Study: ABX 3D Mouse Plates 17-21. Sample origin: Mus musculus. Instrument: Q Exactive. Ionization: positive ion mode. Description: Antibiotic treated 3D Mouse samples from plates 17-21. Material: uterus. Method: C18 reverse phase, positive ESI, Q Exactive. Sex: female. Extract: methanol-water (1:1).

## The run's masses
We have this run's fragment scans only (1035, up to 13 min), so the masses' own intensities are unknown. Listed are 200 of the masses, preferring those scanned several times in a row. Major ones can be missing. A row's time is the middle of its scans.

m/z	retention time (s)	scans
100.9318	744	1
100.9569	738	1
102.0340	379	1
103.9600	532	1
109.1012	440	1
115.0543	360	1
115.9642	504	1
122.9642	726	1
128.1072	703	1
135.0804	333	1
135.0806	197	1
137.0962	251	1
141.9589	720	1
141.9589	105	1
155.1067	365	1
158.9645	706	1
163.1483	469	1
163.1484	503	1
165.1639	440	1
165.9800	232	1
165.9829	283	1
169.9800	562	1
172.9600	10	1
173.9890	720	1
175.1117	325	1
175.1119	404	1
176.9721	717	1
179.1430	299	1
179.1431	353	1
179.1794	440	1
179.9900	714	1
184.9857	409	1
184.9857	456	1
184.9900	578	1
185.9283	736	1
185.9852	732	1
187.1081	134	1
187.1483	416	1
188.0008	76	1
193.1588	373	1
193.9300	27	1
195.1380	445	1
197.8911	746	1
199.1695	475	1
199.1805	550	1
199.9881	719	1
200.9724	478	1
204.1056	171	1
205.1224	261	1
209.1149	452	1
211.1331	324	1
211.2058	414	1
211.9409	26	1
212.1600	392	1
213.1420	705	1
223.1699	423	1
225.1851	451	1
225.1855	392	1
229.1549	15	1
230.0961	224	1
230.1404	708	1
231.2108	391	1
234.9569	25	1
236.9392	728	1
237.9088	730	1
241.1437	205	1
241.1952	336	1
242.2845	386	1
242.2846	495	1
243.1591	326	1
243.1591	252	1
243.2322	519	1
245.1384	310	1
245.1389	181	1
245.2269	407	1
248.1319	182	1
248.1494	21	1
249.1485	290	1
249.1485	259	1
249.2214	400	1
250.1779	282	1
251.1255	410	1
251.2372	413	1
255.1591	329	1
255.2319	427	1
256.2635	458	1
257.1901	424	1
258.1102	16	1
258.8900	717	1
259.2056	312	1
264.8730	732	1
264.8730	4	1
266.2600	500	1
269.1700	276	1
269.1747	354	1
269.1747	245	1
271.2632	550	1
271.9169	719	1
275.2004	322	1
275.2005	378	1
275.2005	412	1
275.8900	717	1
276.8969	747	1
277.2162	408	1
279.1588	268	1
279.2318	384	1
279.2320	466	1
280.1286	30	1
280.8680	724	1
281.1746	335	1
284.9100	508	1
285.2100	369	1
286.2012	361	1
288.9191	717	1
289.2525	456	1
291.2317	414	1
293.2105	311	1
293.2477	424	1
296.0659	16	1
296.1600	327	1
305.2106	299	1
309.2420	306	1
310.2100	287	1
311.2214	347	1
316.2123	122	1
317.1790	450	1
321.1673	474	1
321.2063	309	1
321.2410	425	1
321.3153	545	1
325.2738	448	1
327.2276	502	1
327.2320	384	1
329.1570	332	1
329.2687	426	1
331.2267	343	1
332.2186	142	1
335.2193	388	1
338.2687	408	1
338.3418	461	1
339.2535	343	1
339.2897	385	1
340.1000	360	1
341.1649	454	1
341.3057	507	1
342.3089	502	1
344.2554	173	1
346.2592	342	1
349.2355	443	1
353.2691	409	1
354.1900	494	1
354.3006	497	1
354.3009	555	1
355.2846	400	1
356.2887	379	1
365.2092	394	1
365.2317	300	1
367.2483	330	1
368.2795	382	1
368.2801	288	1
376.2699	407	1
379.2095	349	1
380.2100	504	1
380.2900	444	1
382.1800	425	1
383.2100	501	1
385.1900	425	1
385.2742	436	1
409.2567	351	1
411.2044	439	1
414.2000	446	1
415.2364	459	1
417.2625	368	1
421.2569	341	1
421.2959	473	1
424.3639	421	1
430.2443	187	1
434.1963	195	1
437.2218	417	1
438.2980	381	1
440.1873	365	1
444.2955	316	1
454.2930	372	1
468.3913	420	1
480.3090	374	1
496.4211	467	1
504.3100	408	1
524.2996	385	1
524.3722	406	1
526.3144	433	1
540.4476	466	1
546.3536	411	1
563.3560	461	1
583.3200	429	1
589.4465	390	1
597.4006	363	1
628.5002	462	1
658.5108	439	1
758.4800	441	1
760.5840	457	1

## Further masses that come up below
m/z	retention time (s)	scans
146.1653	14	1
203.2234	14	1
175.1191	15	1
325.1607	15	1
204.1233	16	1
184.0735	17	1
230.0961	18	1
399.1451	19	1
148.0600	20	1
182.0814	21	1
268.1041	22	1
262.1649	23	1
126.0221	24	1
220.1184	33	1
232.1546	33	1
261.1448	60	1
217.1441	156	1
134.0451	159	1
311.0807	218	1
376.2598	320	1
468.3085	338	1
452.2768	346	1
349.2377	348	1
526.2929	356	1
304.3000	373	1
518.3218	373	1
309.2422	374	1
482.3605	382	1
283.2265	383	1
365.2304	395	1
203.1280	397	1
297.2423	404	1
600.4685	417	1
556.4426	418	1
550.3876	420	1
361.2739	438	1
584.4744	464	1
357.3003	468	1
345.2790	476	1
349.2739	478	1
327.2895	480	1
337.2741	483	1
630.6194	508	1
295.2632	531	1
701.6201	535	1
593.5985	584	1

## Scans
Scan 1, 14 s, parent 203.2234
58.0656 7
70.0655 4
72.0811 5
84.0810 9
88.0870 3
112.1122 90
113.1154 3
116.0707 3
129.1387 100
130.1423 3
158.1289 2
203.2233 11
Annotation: Neutral formula C10H26N4 ([M+H]+); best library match Spermine, SMILES NCCCNCCCCNCCCN.
Fragment ions:
  58.0656 = C3H8N+ loss of C7H19N3
  70.0655 = C4H8N+
  72.0811 = C4H10N+ loss of C6H17N3
  84.0810 = C5H10N+
  129.1387 = C7H17N2+ (*CCCCNCCCN)
  203.2233 = C10H27N4+ precursor

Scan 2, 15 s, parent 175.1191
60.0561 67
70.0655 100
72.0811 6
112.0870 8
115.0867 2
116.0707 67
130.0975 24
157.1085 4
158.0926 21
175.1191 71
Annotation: Putatively Arginine (C6H14N4O2, [M+H]+): N=C(N)NCCCC(N)C(=O)O.
Fragment ions:
  70.0655 = C4H8N+ loss of C2H7N3O2
  72.0811 = C4H10N+ loss of C2H5N3O2
  112.0870 = C5H10N3+ loss of CH5NO2
  115.0867 = C5H11N2O+ loss of CH4N2O
  116.0707 = C5H10NO2+ (*CCCC(N)C(=O)O)
  130.0975 = C5H12N3O+ loss of CH3NO
  157.1085 = C6H13N4O+ loss of H2O
  158.0926 = C6H12N3O2+ loss of NH3
  175.1191 = C6H15N4O2+ precursor

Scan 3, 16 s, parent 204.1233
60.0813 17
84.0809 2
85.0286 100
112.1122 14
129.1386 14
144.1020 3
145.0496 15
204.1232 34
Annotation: [M]+ of C9H18NO4; a weak lead is Acetylcarnitine, CC(=O)OC(CC(=O)O)C[N+](C)(C)C or something close to it.
Fragment ions:
  60.0813 = C3H10N+ loss of C6H8O4
  85.0286 = C4H5O2+ loss of C5H13NO2
  112.1122 = C7H14N+ loss of C2H4O4
  145.0496 = C6H9O4+ loss of C3H9N
  204.1232 = C9H18NO4+ precursor

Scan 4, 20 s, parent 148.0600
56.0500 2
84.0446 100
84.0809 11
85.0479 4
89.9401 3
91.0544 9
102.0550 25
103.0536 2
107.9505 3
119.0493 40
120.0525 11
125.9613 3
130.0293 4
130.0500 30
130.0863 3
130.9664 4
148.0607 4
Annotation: [M+H]+ of C5H9NO4: glutamic acid, NC(CCC(=O)O)C(=O)O.
Fragment ions:
  84.0446 = C4H6NO+ loss of CH2O2 + H2O
  102.0550 = C4H8NO2+ loss of CH2O2
  130.0500 = C5H8NO3+ loss of H2O
  148.0607 = C5H10NO4+ precursor
Ranked candidates for C5H9NO4 [M+H]+:
  glutamic acid, NC(CCC(=O)O)C(=O)O (93%)
  not listed (7%)

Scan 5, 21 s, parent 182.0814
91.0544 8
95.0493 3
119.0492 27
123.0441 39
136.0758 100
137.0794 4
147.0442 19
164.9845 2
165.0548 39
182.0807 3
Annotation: [M+H]+, C9H11NO3, c1cc(CC(N)C(=O)O)ccc1O, Tyrosine [level 2] Isomers are not excluded.
Fragment ions:
  91.0544 = C7H7+ loss of C2H5NO3
  95.0493 = C6H7O+ loss of C3H5NO2
  119.0492 = C8H7O+ loss of CH5NO2
  123.0441 = C7H7O2+ loss of C2H5NO
  136.0758 = C8H10NO+ loss of CH2O2
  147.0442 = C9H7O2+ loss of H2O + NH3
  165.0548 = C9H9O3+ loss of NH3
  182.0807 = C9H12NO3+ precursor

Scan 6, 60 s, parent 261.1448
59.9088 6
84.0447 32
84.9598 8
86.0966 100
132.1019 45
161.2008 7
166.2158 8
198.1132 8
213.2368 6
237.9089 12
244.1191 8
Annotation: C11H20N2O5, [M+H]+: gamma-Glutamylleucine or an isomer (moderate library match). CC(C)CC(NC(=O)CCC(N)C(=O)O)C(=O)O.
Fragment ions:
  84.0447 = C4H6NO+ loss of C7H15NO4
  86.0966 = C5H12N+ loss of C6H9NO5
  132.1019 = C6H14NO2+ loss of C5H7NO3
  198.1132 = C10H16NO3+ loss of CH5NO2
  244.1191 = C11H18NO5+ loss of NH3

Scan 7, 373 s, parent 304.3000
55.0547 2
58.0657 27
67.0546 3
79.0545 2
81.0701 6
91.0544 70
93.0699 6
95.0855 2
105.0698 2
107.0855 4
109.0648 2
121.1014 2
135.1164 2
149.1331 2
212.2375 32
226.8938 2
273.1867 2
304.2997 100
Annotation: [M]+ of C21H38N: Benzododecinium, CCCCCCCCCCCC[N+](C)(C)Cc1ccccc1, or an isomer much like it.
Fragment ions:
  58.0657 = C3H8N+
  81.0701 = C6H9+
  91.0544 = C7H7+
  93.0699 = C7H9+
  107.0855 = C8H11+ loss of C13H27N
  212.2375 = C14H30N+ loss of C7H8
  304.2997 = C21H38N+ precursor

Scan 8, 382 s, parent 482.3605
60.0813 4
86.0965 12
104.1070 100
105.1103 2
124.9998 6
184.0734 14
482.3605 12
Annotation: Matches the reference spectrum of LPC O-16:0: C24H52NO6P, ion [M+H]+.
Fragment ions:
  60.0813 = C3H10N+
  86.0965 = C5H12N+
  104.1070 = C5H14NO+
  124.9998 = C2H6O4P+
  184.0734 = C5H15NO4P+
  482.3605 = C24H53NO6P+ precursor

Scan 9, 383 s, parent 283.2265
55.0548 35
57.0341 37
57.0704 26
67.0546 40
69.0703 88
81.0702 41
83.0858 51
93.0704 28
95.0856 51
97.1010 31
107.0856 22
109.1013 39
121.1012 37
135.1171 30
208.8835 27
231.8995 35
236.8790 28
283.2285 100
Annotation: A weak lead: MG 14:1, C17H32O4, [M+H-H2O]+.
Fragment ions:
  55.0548 = C4H7+
  57.0341 = C3H5O+
  57.0704 = C4H9+
  67.0546 = C5H7+
  69.0703 = C5H9+
  81.0702 = C6H9+
  83.0858 = C6H11+
  93.0704 = C7H9+ loss of C10H22O3
  95.0856 = C7H11+ loss of C10H20O3
  97.1010 = C7H13+ loss of C10H18O3
  107.0856 = C8H11+ loss of C9H20O3
  109.1013 = C8H13+ loss of C9H18O3
  121.1012 = C9H13+ loss of C8H18O3
  135.1171 = C10H15+ loss of C7H16O3
  283.2285 = C17H31O3+ precursor

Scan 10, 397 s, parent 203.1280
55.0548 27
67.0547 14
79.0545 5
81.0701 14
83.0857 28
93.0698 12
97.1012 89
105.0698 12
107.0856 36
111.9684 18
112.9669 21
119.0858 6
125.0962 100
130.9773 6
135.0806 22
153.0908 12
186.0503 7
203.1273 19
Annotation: [M+H]+ of C10H18O4; best candidate, uncertain: COC(=O)CCCCCCCC(=O)O.
Fragment ions:
  55.0548 = C4H7+ loss of C6H12O4
  67.0547 = C5H7+ loss of C5H12O4
  79.0545 = C6H7+
  81.0701 = C6H9+ loss of C4H10O4
  83.0857 = C6H11+ loss of C4H8O4
  93.0698 = C7H9+
  97.1012 = C7H13+ loss of C3H6O4
  105.0698 = C8H9+
  107.0856 = C8H11+
  119.0858 = C9H11+
  125.0962 = C8H13O+ loss of C2H6O3
  135.0806 = C9H11O+
  153.0908 = C9H13O2+
  203.1273 = C10H19O4+ precursor
Ranked candidates for C10H18O4 [M+H]+:
  COC(=O)CCCCCCCC(=O)O (57%)
  Sebacic acid, O=C(O)CCCCCCCCC(=O)O (16%)
  not listed (27%)

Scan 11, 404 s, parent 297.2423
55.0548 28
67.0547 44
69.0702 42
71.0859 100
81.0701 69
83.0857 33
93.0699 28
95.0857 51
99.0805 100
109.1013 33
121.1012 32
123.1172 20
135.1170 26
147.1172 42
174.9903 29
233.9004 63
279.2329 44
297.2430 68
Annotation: A weak lead: FA 18:2;O, C18H32O3, [M+H]+.
Fragment ions:
  55.0548 = C4H7+
  67.0547 = C5H7+
  69.0702 = C5H9+
  71.0859 = C5H11+
  81.0701 = C6H9+
  83.0857 = C6H11+
  93.0699 = C7H9+
  95.0857 = C7H11+
  99.0805 = C6H11O+ loss of C12H22O2
  109.1013 = C8H13+ loss of C10H20O3
  121.1012 = C9H13+ loss of C9H20O3
  123.1172 = C9H15+ loss of C9H18O3
  135.1170 = C10H15+ loss of C8H18O3
  147.1172 = C11H15+
  279.2329 = C18H31O2+ loss of H2O
  297.2430 = C18H33O3+ precursor

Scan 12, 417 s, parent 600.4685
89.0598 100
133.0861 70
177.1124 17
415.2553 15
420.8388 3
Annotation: [M+NH4]+ of C30H62O10; probably Polidocanol, CCCCCCCCCCCCOCCOCCOCCOCCOCCOCCOCCOCCOCCO or a near isomer.
Fragment ions:
  89.0598 = C4H9O2+
  133.0861 = C6H13O3+
  177.1124 = C8H17O4+
  415.2553 = C18H39O10+ loss of C12H27N

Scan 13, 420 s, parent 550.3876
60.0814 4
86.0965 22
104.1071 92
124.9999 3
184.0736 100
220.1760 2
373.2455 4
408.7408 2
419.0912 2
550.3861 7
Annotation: lysophosphatidylcholine; LPC 20:1; C28H56NO7P; [M+H]+.
Fragment ions:
  86.0965 = C5H12N+
  104.1071 = C5H14NO+
  184.0736 = C5H15NO4P+
  550.3861 = C28H57NO7P+ precursor

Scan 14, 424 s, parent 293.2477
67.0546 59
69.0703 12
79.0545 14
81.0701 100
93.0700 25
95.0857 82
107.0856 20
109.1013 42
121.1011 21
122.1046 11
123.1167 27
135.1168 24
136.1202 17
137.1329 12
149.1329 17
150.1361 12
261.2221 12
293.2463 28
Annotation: A weak lead: FA 18:3 methyl ester, C19H32O2, [M+H]+.
Fragment ions:
  67.0546 = C5H7+
  69.0703 = C5H9+
  79.0545 = C6H7+
  81.0701 = C6H9+
  93.0700 = C7H9+
  95.0857 = C7H11+ loss of C12H22O2
  107.0856 = C8H11+ loss of C11H22O2
  109.1013 = C8H13+ loss of C11H20O2
  121.1011 = C9H13+ loss of C10H20O2
  123.1167 = C9H15+ loss of C10H18O2
  135.1168 = C10H15+ loss of C9H18O2
  137.1329 = C10H17+ loss of C9H16O2
  149.1329 = C11H17+ loss of C8H16O2
  261.2221 = C18H29O+ loss of CH4O
  293.2463 = C19H33O2+ precursor

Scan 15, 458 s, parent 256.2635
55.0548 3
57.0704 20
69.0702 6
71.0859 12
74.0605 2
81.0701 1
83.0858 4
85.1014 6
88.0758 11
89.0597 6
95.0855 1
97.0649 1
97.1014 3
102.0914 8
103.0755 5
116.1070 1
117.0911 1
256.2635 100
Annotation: C16H33NO, [M+H]+: Palmitamide or an isomer (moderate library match). CCCCCCCCCCCCCCCC(N)=O The spectrum does not place double bonds or branches.
Fragment ions:
  55.0548 = C4H7+
  57.0704 = C4H9+ loss of C12H25NO
  69.0702 = C5H9+ loss of C11H25NO
  71.0859 = C5H11+ loss of C11H23NO
  74.0605 = C3H8NO+ loss of C13H26
  81.0701 = C6H9+
  83.0858 = C6H11+ loss of C10H23NO
  85.1014 = C6H13+ loss of C10H21NO
  88.0758 = C4H10NO+ loss of C12H24
  95.0855 = C7H11+
  97.0649 = C6H9O+
  97.1014 = C7H13+ loss of C9H21NO
  102.0914 = C5H12NO+ loss of C11H22
  116.1070 = C6H14NO+ loss of C10H20
  256.2635 = C16H34NO+ precursor

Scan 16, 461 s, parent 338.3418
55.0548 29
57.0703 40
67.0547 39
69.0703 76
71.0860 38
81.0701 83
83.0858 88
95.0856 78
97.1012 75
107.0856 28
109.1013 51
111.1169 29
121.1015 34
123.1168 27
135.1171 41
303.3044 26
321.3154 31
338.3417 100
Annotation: [M+H]+ of FA 22:1 amide, C22H43NO; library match, given at the level the spectrum supports. The chain is known only by its carbons and double bonds.
Fragment ions:
  55.0548 = C4H7+
  57.0703 = C4H9+
  67.0547 = C5H7+
  69.0703 = C5H9+
  71.0860 = C5H11+
  81.0701 = C6H9+
  83.0858 = C6H11+
  95.0856 = C7H11+
  97.1012 = C7H13+
  107.0856 = C8H11+
  109.1013 = C8H13+
  111.1169 = C8H15+
  121.1015 = C9H13+
  123.1168 = C9H15+
  135.1171 = C10H15+
  303.3044 = C22H39+ loss of H2O + NH3
  321.3154 = C22H41O+ loss of NH3
  338.3417 = C22H44NO+ precursor

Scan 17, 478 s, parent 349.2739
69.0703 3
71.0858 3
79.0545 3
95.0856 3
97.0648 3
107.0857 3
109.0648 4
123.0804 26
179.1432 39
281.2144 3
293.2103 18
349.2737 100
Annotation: [M+H]+ of C22H36O3; a weak lead is 12,15-Epoxy-13,14-dimethyleicosa-10,12,14-trienoic acid, CCCCCc1oc(C=CCCCCCCCCC(=O)O)c(C)c1C or something close to it.
Fragment ions:
  69.0703 = C5H9+
  71.0858 = C5H11+
  79.0545 = C6H7+
  95.0856 = C7H11+
  97.0648 = C6H9O+
  107.0857 = C8H11+
  109.0648 = C7H9O+
  123.0804 = C8H11O+
  179.1432 = C12H19O+ loss of C10H18O2
  349.2737 = C22H37O3+ precursor
Ranked candidates for C22H36O3 [M+H]+:
  12,15-Epoxy-13,14-dimethyleicosa-10,12,14-trienoic acid, CCCCCc1oc(C=CCCCCCCCCC(=O)O)c(C)c1C (32%)
  not listed (68%)

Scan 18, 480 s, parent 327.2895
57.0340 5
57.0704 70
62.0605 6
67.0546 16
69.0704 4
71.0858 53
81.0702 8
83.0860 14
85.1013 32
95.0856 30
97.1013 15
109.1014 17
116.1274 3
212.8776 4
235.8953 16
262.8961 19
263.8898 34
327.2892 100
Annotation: A weak lead: MG 17:0, C20H40O4, [M+H-H2O]+.
Fragment ions:
  57.0340 = C3H5O+
  57.0704 = C4H9+
  67.0546 = C5H7+
  69.0704 = C5H9+
  71.0858 = C5H11+
  81.0702 = C6H9+
  83.0860 = C6H11+
  85.1013 = C6H13+
  95.0856 = C7H11+
  97.1013 = C7H13+
  109.1014 = C8H13+
  327.2892 = C20H39O3+ precursor

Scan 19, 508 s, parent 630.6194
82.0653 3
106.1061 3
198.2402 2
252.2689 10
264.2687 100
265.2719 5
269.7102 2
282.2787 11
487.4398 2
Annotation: [M+H-H2O]+ of Cer 18:1;O2/24:1, C42H81NO3 (rule-based lipid annotation).
Fragment ions:
  252.2689 = C17H34N+
  264.2687 = C18H34N+
  282.2787 = C18H36NO+

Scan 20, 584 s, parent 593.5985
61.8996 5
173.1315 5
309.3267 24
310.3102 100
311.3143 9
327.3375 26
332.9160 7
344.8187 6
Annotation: [M+H]+ of C38H76N2O2; probably CCCCCCCCCCCCCCCCCC(=O)NCCNC(=O)CCCCCCCCCCCCCCCCC or a near isomer.
Fragment ions:
  309.3267 = C20H41N2+
  310.3102 = C20H40NO+
  327.3375 = C20H43N2O+

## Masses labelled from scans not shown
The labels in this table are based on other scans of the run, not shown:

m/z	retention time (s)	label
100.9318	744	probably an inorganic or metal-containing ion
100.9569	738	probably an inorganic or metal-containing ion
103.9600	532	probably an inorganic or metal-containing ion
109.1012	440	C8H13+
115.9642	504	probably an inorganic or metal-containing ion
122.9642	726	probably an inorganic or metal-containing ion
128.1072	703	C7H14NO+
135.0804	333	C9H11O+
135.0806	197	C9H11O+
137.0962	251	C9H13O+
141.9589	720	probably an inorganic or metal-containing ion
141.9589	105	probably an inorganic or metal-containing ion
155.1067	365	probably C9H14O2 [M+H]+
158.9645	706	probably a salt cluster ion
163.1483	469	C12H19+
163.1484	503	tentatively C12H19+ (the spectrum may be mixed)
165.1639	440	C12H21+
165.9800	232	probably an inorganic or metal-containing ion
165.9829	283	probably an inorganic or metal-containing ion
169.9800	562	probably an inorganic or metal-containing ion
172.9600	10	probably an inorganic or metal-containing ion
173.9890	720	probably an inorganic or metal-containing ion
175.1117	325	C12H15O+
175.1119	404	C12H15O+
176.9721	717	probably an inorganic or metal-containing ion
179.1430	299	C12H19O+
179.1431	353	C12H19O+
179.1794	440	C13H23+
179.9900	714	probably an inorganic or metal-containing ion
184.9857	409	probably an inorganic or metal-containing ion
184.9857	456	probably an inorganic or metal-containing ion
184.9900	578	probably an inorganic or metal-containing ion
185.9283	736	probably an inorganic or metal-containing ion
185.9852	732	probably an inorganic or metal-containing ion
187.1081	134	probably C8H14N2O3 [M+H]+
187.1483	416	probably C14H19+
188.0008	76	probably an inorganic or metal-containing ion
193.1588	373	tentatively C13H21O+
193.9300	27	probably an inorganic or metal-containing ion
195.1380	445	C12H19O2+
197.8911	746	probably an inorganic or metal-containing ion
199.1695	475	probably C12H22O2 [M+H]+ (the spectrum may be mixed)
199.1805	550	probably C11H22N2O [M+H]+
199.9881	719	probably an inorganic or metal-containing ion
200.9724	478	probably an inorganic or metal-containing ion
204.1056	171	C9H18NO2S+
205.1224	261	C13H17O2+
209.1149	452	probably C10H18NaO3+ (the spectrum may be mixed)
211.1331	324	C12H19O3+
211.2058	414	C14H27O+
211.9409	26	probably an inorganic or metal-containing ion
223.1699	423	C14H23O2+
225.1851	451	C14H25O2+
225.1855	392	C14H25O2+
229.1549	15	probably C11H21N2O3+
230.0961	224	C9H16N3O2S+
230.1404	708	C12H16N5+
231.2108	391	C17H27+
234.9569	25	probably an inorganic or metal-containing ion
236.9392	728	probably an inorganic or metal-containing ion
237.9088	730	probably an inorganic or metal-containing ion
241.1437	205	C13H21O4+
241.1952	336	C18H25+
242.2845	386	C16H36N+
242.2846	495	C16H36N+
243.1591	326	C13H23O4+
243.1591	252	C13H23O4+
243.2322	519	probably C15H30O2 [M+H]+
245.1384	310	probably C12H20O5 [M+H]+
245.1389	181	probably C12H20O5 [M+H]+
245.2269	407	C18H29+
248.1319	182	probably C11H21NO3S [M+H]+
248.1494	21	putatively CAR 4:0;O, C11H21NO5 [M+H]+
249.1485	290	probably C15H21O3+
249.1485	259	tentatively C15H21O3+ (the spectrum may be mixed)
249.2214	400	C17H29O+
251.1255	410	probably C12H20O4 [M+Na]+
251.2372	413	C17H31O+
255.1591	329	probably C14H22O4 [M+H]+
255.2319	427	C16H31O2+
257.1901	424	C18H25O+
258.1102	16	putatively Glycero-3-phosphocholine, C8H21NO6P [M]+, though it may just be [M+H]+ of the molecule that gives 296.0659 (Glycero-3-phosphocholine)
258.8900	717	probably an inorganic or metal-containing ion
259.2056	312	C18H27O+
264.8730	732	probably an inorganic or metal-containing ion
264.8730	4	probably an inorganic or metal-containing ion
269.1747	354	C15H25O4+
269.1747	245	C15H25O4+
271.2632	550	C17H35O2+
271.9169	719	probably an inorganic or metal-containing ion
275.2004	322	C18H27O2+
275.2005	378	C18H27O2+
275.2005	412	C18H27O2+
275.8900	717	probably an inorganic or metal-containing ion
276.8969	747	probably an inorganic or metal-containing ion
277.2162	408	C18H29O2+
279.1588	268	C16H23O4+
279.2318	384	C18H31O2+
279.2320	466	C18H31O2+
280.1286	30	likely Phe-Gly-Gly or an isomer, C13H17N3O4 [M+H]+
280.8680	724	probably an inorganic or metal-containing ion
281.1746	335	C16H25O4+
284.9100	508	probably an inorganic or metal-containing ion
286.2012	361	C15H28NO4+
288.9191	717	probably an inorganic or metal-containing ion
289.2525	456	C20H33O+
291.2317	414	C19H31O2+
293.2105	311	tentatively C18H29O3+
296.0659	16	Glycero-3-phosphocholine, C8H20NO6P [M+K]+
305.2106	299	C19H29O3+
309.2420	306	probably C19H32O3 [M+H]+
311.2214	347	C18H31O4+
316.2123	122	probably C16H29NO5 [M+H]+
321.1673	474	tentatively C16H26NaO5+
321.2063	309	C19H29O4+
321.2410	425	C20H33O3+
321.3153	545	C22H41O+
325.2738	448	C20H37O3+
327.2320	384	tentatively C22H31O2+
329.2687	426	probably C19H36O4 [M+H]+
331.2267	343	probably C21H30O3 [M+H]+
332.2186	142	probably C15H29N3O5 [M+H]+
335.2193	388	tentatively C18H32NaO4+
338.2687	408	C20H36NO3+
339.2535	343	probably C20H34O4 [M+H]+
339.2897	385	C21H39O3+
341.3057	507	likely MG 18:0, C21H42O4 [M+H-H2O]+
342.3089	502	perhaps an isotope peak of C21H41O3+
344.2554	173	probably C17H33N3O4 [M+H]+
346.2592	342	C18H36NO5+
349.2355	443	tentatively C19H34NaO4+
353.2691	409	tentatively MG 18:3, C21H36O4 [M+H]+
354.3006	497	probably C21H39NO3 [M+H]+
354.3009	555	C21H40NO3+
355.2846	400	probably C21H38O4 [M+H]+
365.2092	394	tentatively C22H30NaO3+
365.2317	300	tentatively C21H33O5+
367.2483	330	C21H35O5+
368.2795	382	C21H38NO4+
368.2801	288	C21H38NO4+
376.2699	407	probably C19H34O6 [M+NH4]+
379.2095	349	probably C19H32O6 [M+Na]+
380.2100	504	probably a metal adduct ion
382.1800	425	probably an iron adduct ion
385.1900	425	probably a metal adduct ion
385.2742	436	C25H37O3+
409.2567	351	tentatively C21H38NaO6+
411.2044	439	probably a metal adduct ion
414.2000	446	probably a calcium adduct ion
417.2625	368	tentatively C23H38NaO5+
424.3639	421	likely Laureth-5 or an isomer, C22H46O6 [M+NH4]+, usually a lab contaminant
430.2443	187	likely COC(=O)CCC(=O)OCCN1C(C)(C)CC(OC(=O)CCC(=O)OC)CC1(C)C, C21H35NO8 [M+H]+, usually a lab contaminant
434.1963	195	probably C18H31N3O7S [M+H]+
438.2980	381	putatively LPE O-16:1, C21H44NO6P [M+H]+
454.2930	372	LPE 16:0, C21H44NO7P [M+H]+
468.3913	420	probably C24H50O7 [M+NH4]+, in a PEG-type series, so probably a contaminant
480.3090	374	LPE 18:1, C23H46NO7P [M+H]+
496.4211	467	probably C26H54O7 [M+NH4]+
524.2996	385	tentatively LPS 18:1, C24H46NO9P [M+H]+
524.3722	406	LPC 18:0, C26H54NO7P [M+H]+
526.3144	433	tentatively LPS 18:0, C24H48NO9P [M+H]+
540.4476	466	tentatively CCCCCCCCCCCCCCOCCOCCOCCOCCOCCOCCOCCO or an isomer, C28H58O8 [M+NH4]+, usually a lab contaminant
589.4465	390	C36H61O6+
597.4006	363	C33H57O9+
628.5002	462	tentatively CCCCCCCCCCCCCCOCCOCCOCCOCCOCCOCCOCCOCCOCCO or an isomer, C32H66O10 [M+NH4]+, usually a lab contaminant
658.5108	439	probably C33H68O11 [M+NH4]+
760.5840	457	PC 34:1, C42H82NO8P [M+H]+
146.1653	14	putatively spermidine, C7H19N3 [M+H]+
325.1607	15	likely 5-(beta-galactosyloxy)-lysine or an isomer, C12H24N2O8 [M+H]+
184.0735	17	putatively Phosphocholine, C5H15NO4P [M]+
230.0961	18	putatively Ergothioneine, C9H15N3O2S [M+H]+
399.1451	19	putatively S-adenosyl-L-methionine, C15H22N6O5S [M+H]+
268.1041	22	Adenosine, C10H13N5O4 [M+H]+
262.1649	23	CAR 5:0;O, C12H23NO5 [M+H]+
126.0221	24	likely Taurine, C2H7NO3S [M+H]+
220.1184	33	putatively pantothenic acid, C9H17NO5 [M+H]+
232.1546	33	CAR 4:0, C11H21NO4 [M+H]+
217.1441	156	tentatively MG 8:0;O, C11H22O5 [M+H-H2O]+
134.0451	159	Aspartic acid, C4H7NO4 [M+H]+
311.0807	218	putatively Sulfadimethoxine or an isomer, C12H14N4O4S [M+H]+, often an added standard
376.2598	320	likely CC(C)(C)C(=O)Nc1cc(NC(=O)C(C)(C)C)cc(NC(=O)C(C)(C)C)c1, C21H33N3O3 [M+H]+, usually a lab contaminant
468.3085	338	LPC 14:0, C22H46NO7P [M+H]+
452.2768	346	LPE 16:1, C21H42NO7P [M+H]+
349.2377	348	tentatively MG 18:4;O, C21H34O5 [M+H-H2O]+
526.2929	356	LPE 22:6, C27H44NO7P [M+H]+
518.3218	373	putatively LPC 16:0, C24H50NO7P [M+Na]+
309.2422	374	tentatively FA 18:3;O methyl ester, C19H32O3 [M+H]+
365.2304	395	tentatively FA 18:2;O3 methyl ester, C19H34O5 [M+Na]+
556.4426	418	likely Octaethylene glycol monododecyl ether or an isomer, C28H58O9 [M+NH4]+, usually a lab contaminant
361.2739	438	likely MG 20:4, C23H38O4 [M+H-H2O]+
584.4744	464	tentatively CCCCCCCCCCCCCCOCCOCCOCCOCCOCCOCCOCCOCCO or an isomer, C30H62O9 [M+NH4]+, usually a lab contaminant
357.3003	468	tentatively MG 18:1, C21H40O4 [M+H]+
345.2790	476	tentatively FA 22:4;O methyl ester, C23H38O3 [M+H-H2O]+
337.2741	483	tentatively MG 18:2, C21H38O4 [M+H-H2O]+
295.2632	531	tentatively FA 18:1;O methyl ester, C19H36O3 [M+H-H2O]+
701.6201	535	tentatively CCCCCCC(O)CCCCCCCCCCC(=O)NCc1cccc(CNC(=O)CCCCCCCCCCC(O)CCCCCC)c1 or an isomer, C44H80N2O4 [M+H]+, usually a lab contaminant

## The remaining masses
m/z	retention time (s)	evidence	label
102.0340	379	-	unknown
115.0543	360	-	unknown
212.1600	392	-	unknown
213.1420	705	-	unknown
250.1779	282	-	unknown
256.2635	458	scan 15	tentatively Palmitamide or an isomer, C16H33NO [M+H]+, usually a lab contaminant
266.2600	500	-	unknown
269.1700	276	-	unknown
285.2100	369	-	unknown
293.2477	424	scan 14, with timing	tentatively FA 18:3 methyl ester, C19H32O2 [M+H]+, though it may just be [M+H-2H2O]+ of the molecule that gives 329.2687 (C19H36O4)
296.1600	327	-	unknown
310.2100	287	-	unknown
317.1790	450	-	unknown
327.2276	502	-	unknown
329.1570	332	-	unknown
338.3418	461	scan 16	putatively FA 22:1 amide, C22H43NO [M+H]+, usually a lab contaminant
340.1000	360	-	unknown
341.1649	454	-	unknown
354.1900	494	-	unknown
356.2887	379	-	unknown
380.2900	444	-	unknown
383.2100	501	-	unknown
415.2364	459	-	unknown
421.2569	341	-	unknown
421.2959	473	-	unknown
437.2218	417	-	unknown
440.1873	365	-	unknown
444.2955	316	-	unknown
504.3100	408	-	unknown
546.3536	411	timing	probably [M+Na]+ of the molecule that gives 524.3722 (LPC 18:0)
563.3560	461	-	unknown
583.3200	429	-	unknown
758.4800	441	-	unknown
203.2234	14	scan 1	putatively Spermine, C10H26N4 [M+H]+
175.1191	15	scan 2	putatively Arginine, C6H14N4O2 [M+H]+
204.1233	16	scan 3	tentatively Acetylcarnitine or an isomer, C9H18NO4 [M]+
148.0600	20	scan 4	glutamic acid, C5H9NO4 [M+H]+
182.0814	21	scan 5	putatively Tyrosine, C9H11NO3 [M+H]+
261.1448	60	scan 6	tentatively gamma-Glutamylleucine or an isomer, C11H20N2O5 [M+H]+
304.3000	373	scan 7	Benzododecinium or an isomer, C21H38N [M]+, usually a lab contaminant
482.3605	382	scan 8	putatively LPC O-16:0, C24H52NO6P [M+H]+
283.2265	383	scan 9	tentatively MG 14:1, C17H32O4 [M+H-H2O]+
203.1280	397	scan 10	tentatively COC(=O)CCCCCCCC(=O)O, C10H18O4 [M+H]+
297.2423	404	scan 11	tentatively FA 18:2;O, C18H32O3 [M+H]+
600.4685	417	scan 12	likely Polidocanol or an isomer, C30H62O10 [M+NH4]+, usually a lab contaminant
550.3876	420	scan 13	LPC 20:1, C28H56NO7P [M+H]+
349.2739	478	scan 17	tentatively 12,15-Epoxy-13,14-dimethyleicosa-10,12,14-trienoic acid or an isomer, C22H36O3 [M+H]+
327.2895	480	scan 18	tentatively MG 17:0, C20H40O4 [M+H-H2O]+
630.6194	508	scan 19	Cer 18:1;O2/24:1, C42H81NO3 [M+H-H2O]+
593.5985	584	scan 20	likely CCCCCCCCCCCCCCCCCC(=O)NCCNC(=O)CCCCCCCCCCCCCCCCC or an isomer, C38H76N2O2 [M+H]+, usually a lab contaminant

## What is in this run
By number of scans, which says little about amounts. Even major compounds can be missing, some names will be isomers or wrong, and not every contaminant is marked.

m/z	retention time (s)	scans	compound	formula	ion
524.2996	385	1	tentatively LPS 18:1	C24H46NO9P	[M+H]+
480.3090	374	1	LPE 18:1	C23H46NO7P	[M+H]+
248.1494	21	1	putatively CAR 4:0;O	C11H21NO5	[M+H]+
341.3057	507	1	likely MG 18:0	C21H42O4	[M+H-H2O]+
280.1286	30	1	likely Phe-Gly-Gly or an isomer	C13H17N3O4	[M+H]+
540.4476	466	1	tentatively CCCCCCCCCCCCCCOCCOCCOCCOCCOCCOCCOCCO or an isomer, usually a lab contaminant	C28H58O8	[M+NH4]+
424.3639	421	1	likely Laureth-5 or an isomer, usually a lab contaminant	C22H46O6	[M+NH4]+
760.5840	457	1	PC 34:1	C42H82NO8P	[M+H]+
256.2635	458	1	tentatively Palmitamide or an isomer, usually a lab contaminant	C16H33NO	[M+H]+
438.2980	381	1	putatively LPE O-16:1	C21H44NO6P	[M+H]+
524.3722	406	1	LPC 18:0	C26H54NO7P	[M+H]+
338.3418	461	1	putatively FA 22:1 amide, usually a lab contaminant	C22H43NO	[M+H]+
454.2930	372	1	LPE 16:0	C21H44NO7P	[M+H]+
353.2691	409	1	tentatively MG 18:3	C21H36O4	[M+H]+
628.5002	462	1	tentatively CCCCCCCCCCCCCCOCCOCCOCCOCCOCCOCCOCCOCCOCCO or an isomer, usually a lab contaminant	C32H66O10	[M+NH4]+
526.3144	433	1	tentatively LPS 18:0	C24H48NO9P	[M+H]+
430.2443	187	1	likely COC(=O)CCC(=O)OCCN1C(C)(C)CC(OC(=O)CCC(=O)OC)CC1(C)C, usually a lab contaminant	C21H35NO8	[M+H]+
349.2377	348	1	tentatively MG 18:4;O	C21H34O5	[M+H-H2O]+
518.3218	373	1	putatively LPC 16:0	C24H50NO7P	[M+Na]+
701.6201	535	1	tentatively CCCCCCC(O)CCCCCCCCCCC(=O)NCc1cccc(CNC(=O)CCCCCCCCCCC(O)CCCCCC)c1 or an isomer, usually a lab contaminant	C44H80N2O4	[M+H]+
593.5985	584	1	likely CCCCCCCCCCCCCCCCCC(=O)NCCNC(=O)CCCCCCCCCCCCCCCCC or an isomer, usually a lab contaminant	C38H76N2O2	[M+H]+
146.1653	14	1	putatively spermidine	C7H19N3	[M+H]+
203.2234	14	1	putatively Spermine	C10H26N4	[M+H]+
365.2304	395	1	tentatively FA 18:2;O3 methyl ester	C19H34O5	[M+Na]+
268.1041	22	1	Adenosine	C10H13N5O4	[M+H]+
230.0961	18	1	putatively Ergothioneine	C9H15N3O2S	[M+H]+
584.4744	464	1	tentatively CCCCCCCCCCCCCCOCCOCCOCCOCCOCCOCCOCCOCCO or an isomer, usually a lab contaminant	C30H62O9	[M+NH4]+
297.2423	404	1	tentatively FA 18:2;O	C18H32O3	[M+H]+
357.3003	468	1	tentatively MG 18:1	C21H40O4	[M+H]+
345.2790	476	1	tentatively FA 22:4;O methyl ester	C23H38O3	[M+H-H2O]+
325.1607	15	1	likely 5-(beta-galactosyloxy)-lysine or an isomer	C12H24N2O8	[M+H]+
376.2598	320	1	likely CC(C)(C)C(=O)Nc1cc(NC(=O)C(C)(C)C)cc(NC(=O)C(C)(C)C)c1, usually a lab contaminant	C21H33N3O3	[M+H]+
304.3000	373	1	Benzododecinium or an isomer, usually a lab contaminant	C21H38N	[M]+
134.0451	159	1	Aspartic acid	C4H7NO4	[M+H]+
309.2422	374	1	tentatively FA 18:3;O methyl ester	C19H32O3	[M+H]+
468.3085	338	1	LPC 14:0	C22H46NO7P	[M+H]+
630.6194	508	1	Cer 18:1;O2/24:1	C42H81NO3	[M+H-H2O]+
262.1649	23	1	CAR 5:0;O	C12H23NO5	[M+H]+
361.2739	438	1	likely MG 20:4	C23H38O4	[M+H-H2O]+
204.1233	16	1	tentatively Acetylcarnitine or an isomer	C9H18NO4	[M]+
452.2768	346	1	LPE 16:1	C21H42NO7P	[M+H]+
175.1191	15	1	putatively Arginine	C6H14N4O2	[M+H]+
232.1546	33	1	CAR 4:0	C11H21NO4	[M+H]+
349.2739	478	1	tentatively 12,15-Epoxy-13,14-dimethyleicosa-10,12,14-trienoic acid or an isomer	C22H36O3	[M+H]+
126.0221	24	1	likely Taurine	C2H7NO3S	[M+H]+
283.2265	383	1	tentatively MG 14:1	C17H32O4	[M+H-H2O]+
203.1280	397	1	tentatively COC(=O)CCCCCCCC(=O)O	C10H18O4	[M+H]+
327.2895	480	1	tentatively MG 17:0	C20H40O4	[M+H-H2O]+
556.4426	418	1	likely Octaethylene glycol monododecyl ether or an isomer, usually a lab contaminant	C28H58O9	[M+NH4]+
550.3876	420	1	LPC 20:1	C28H56NO7P	[M+H]+
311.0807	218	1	putatively Sulfadimethoxine or an isomer, often an added standard	C12H14N4O4S	[M+H]+
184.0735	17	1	putatively Phosphocholine	C5H15NO4P	[M]+
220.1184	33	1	putatively pantothenic acid	C9H17NO5	[M+H]+
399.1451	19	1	putatively S-adenosyl-L-methionine	C15H22N6O5S	[M+H]+
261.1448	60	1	tentatively gamma-Glutamylleucine or an isomer	C11H20N2O5	[M+H]+
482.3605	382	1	putatively LPC O-16:0	C24H52NO6P	[M+H]+
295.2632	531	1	tentatively FA 18:1;O methyl ester	C19H36O3	[M+H-H2O]+
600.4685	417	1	likely Polidocanol or an isomer, usually a lab contaminant	C30H62O10	[M+NH4]+
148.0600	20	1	glutamic acid	C5H9NO4	[M+H]+
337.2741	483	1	tentatively MG 18:2	C21H38O4	[M+H-H2O]+
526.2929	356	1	LPE 22:6	C27H44NO7P	[M+H]+
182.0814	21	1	putatively Tyrosine	C9H11NO3	[M+H]+
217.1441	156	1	tentatively MG 8:0;O	C11H22O5	[M+H-H2O]+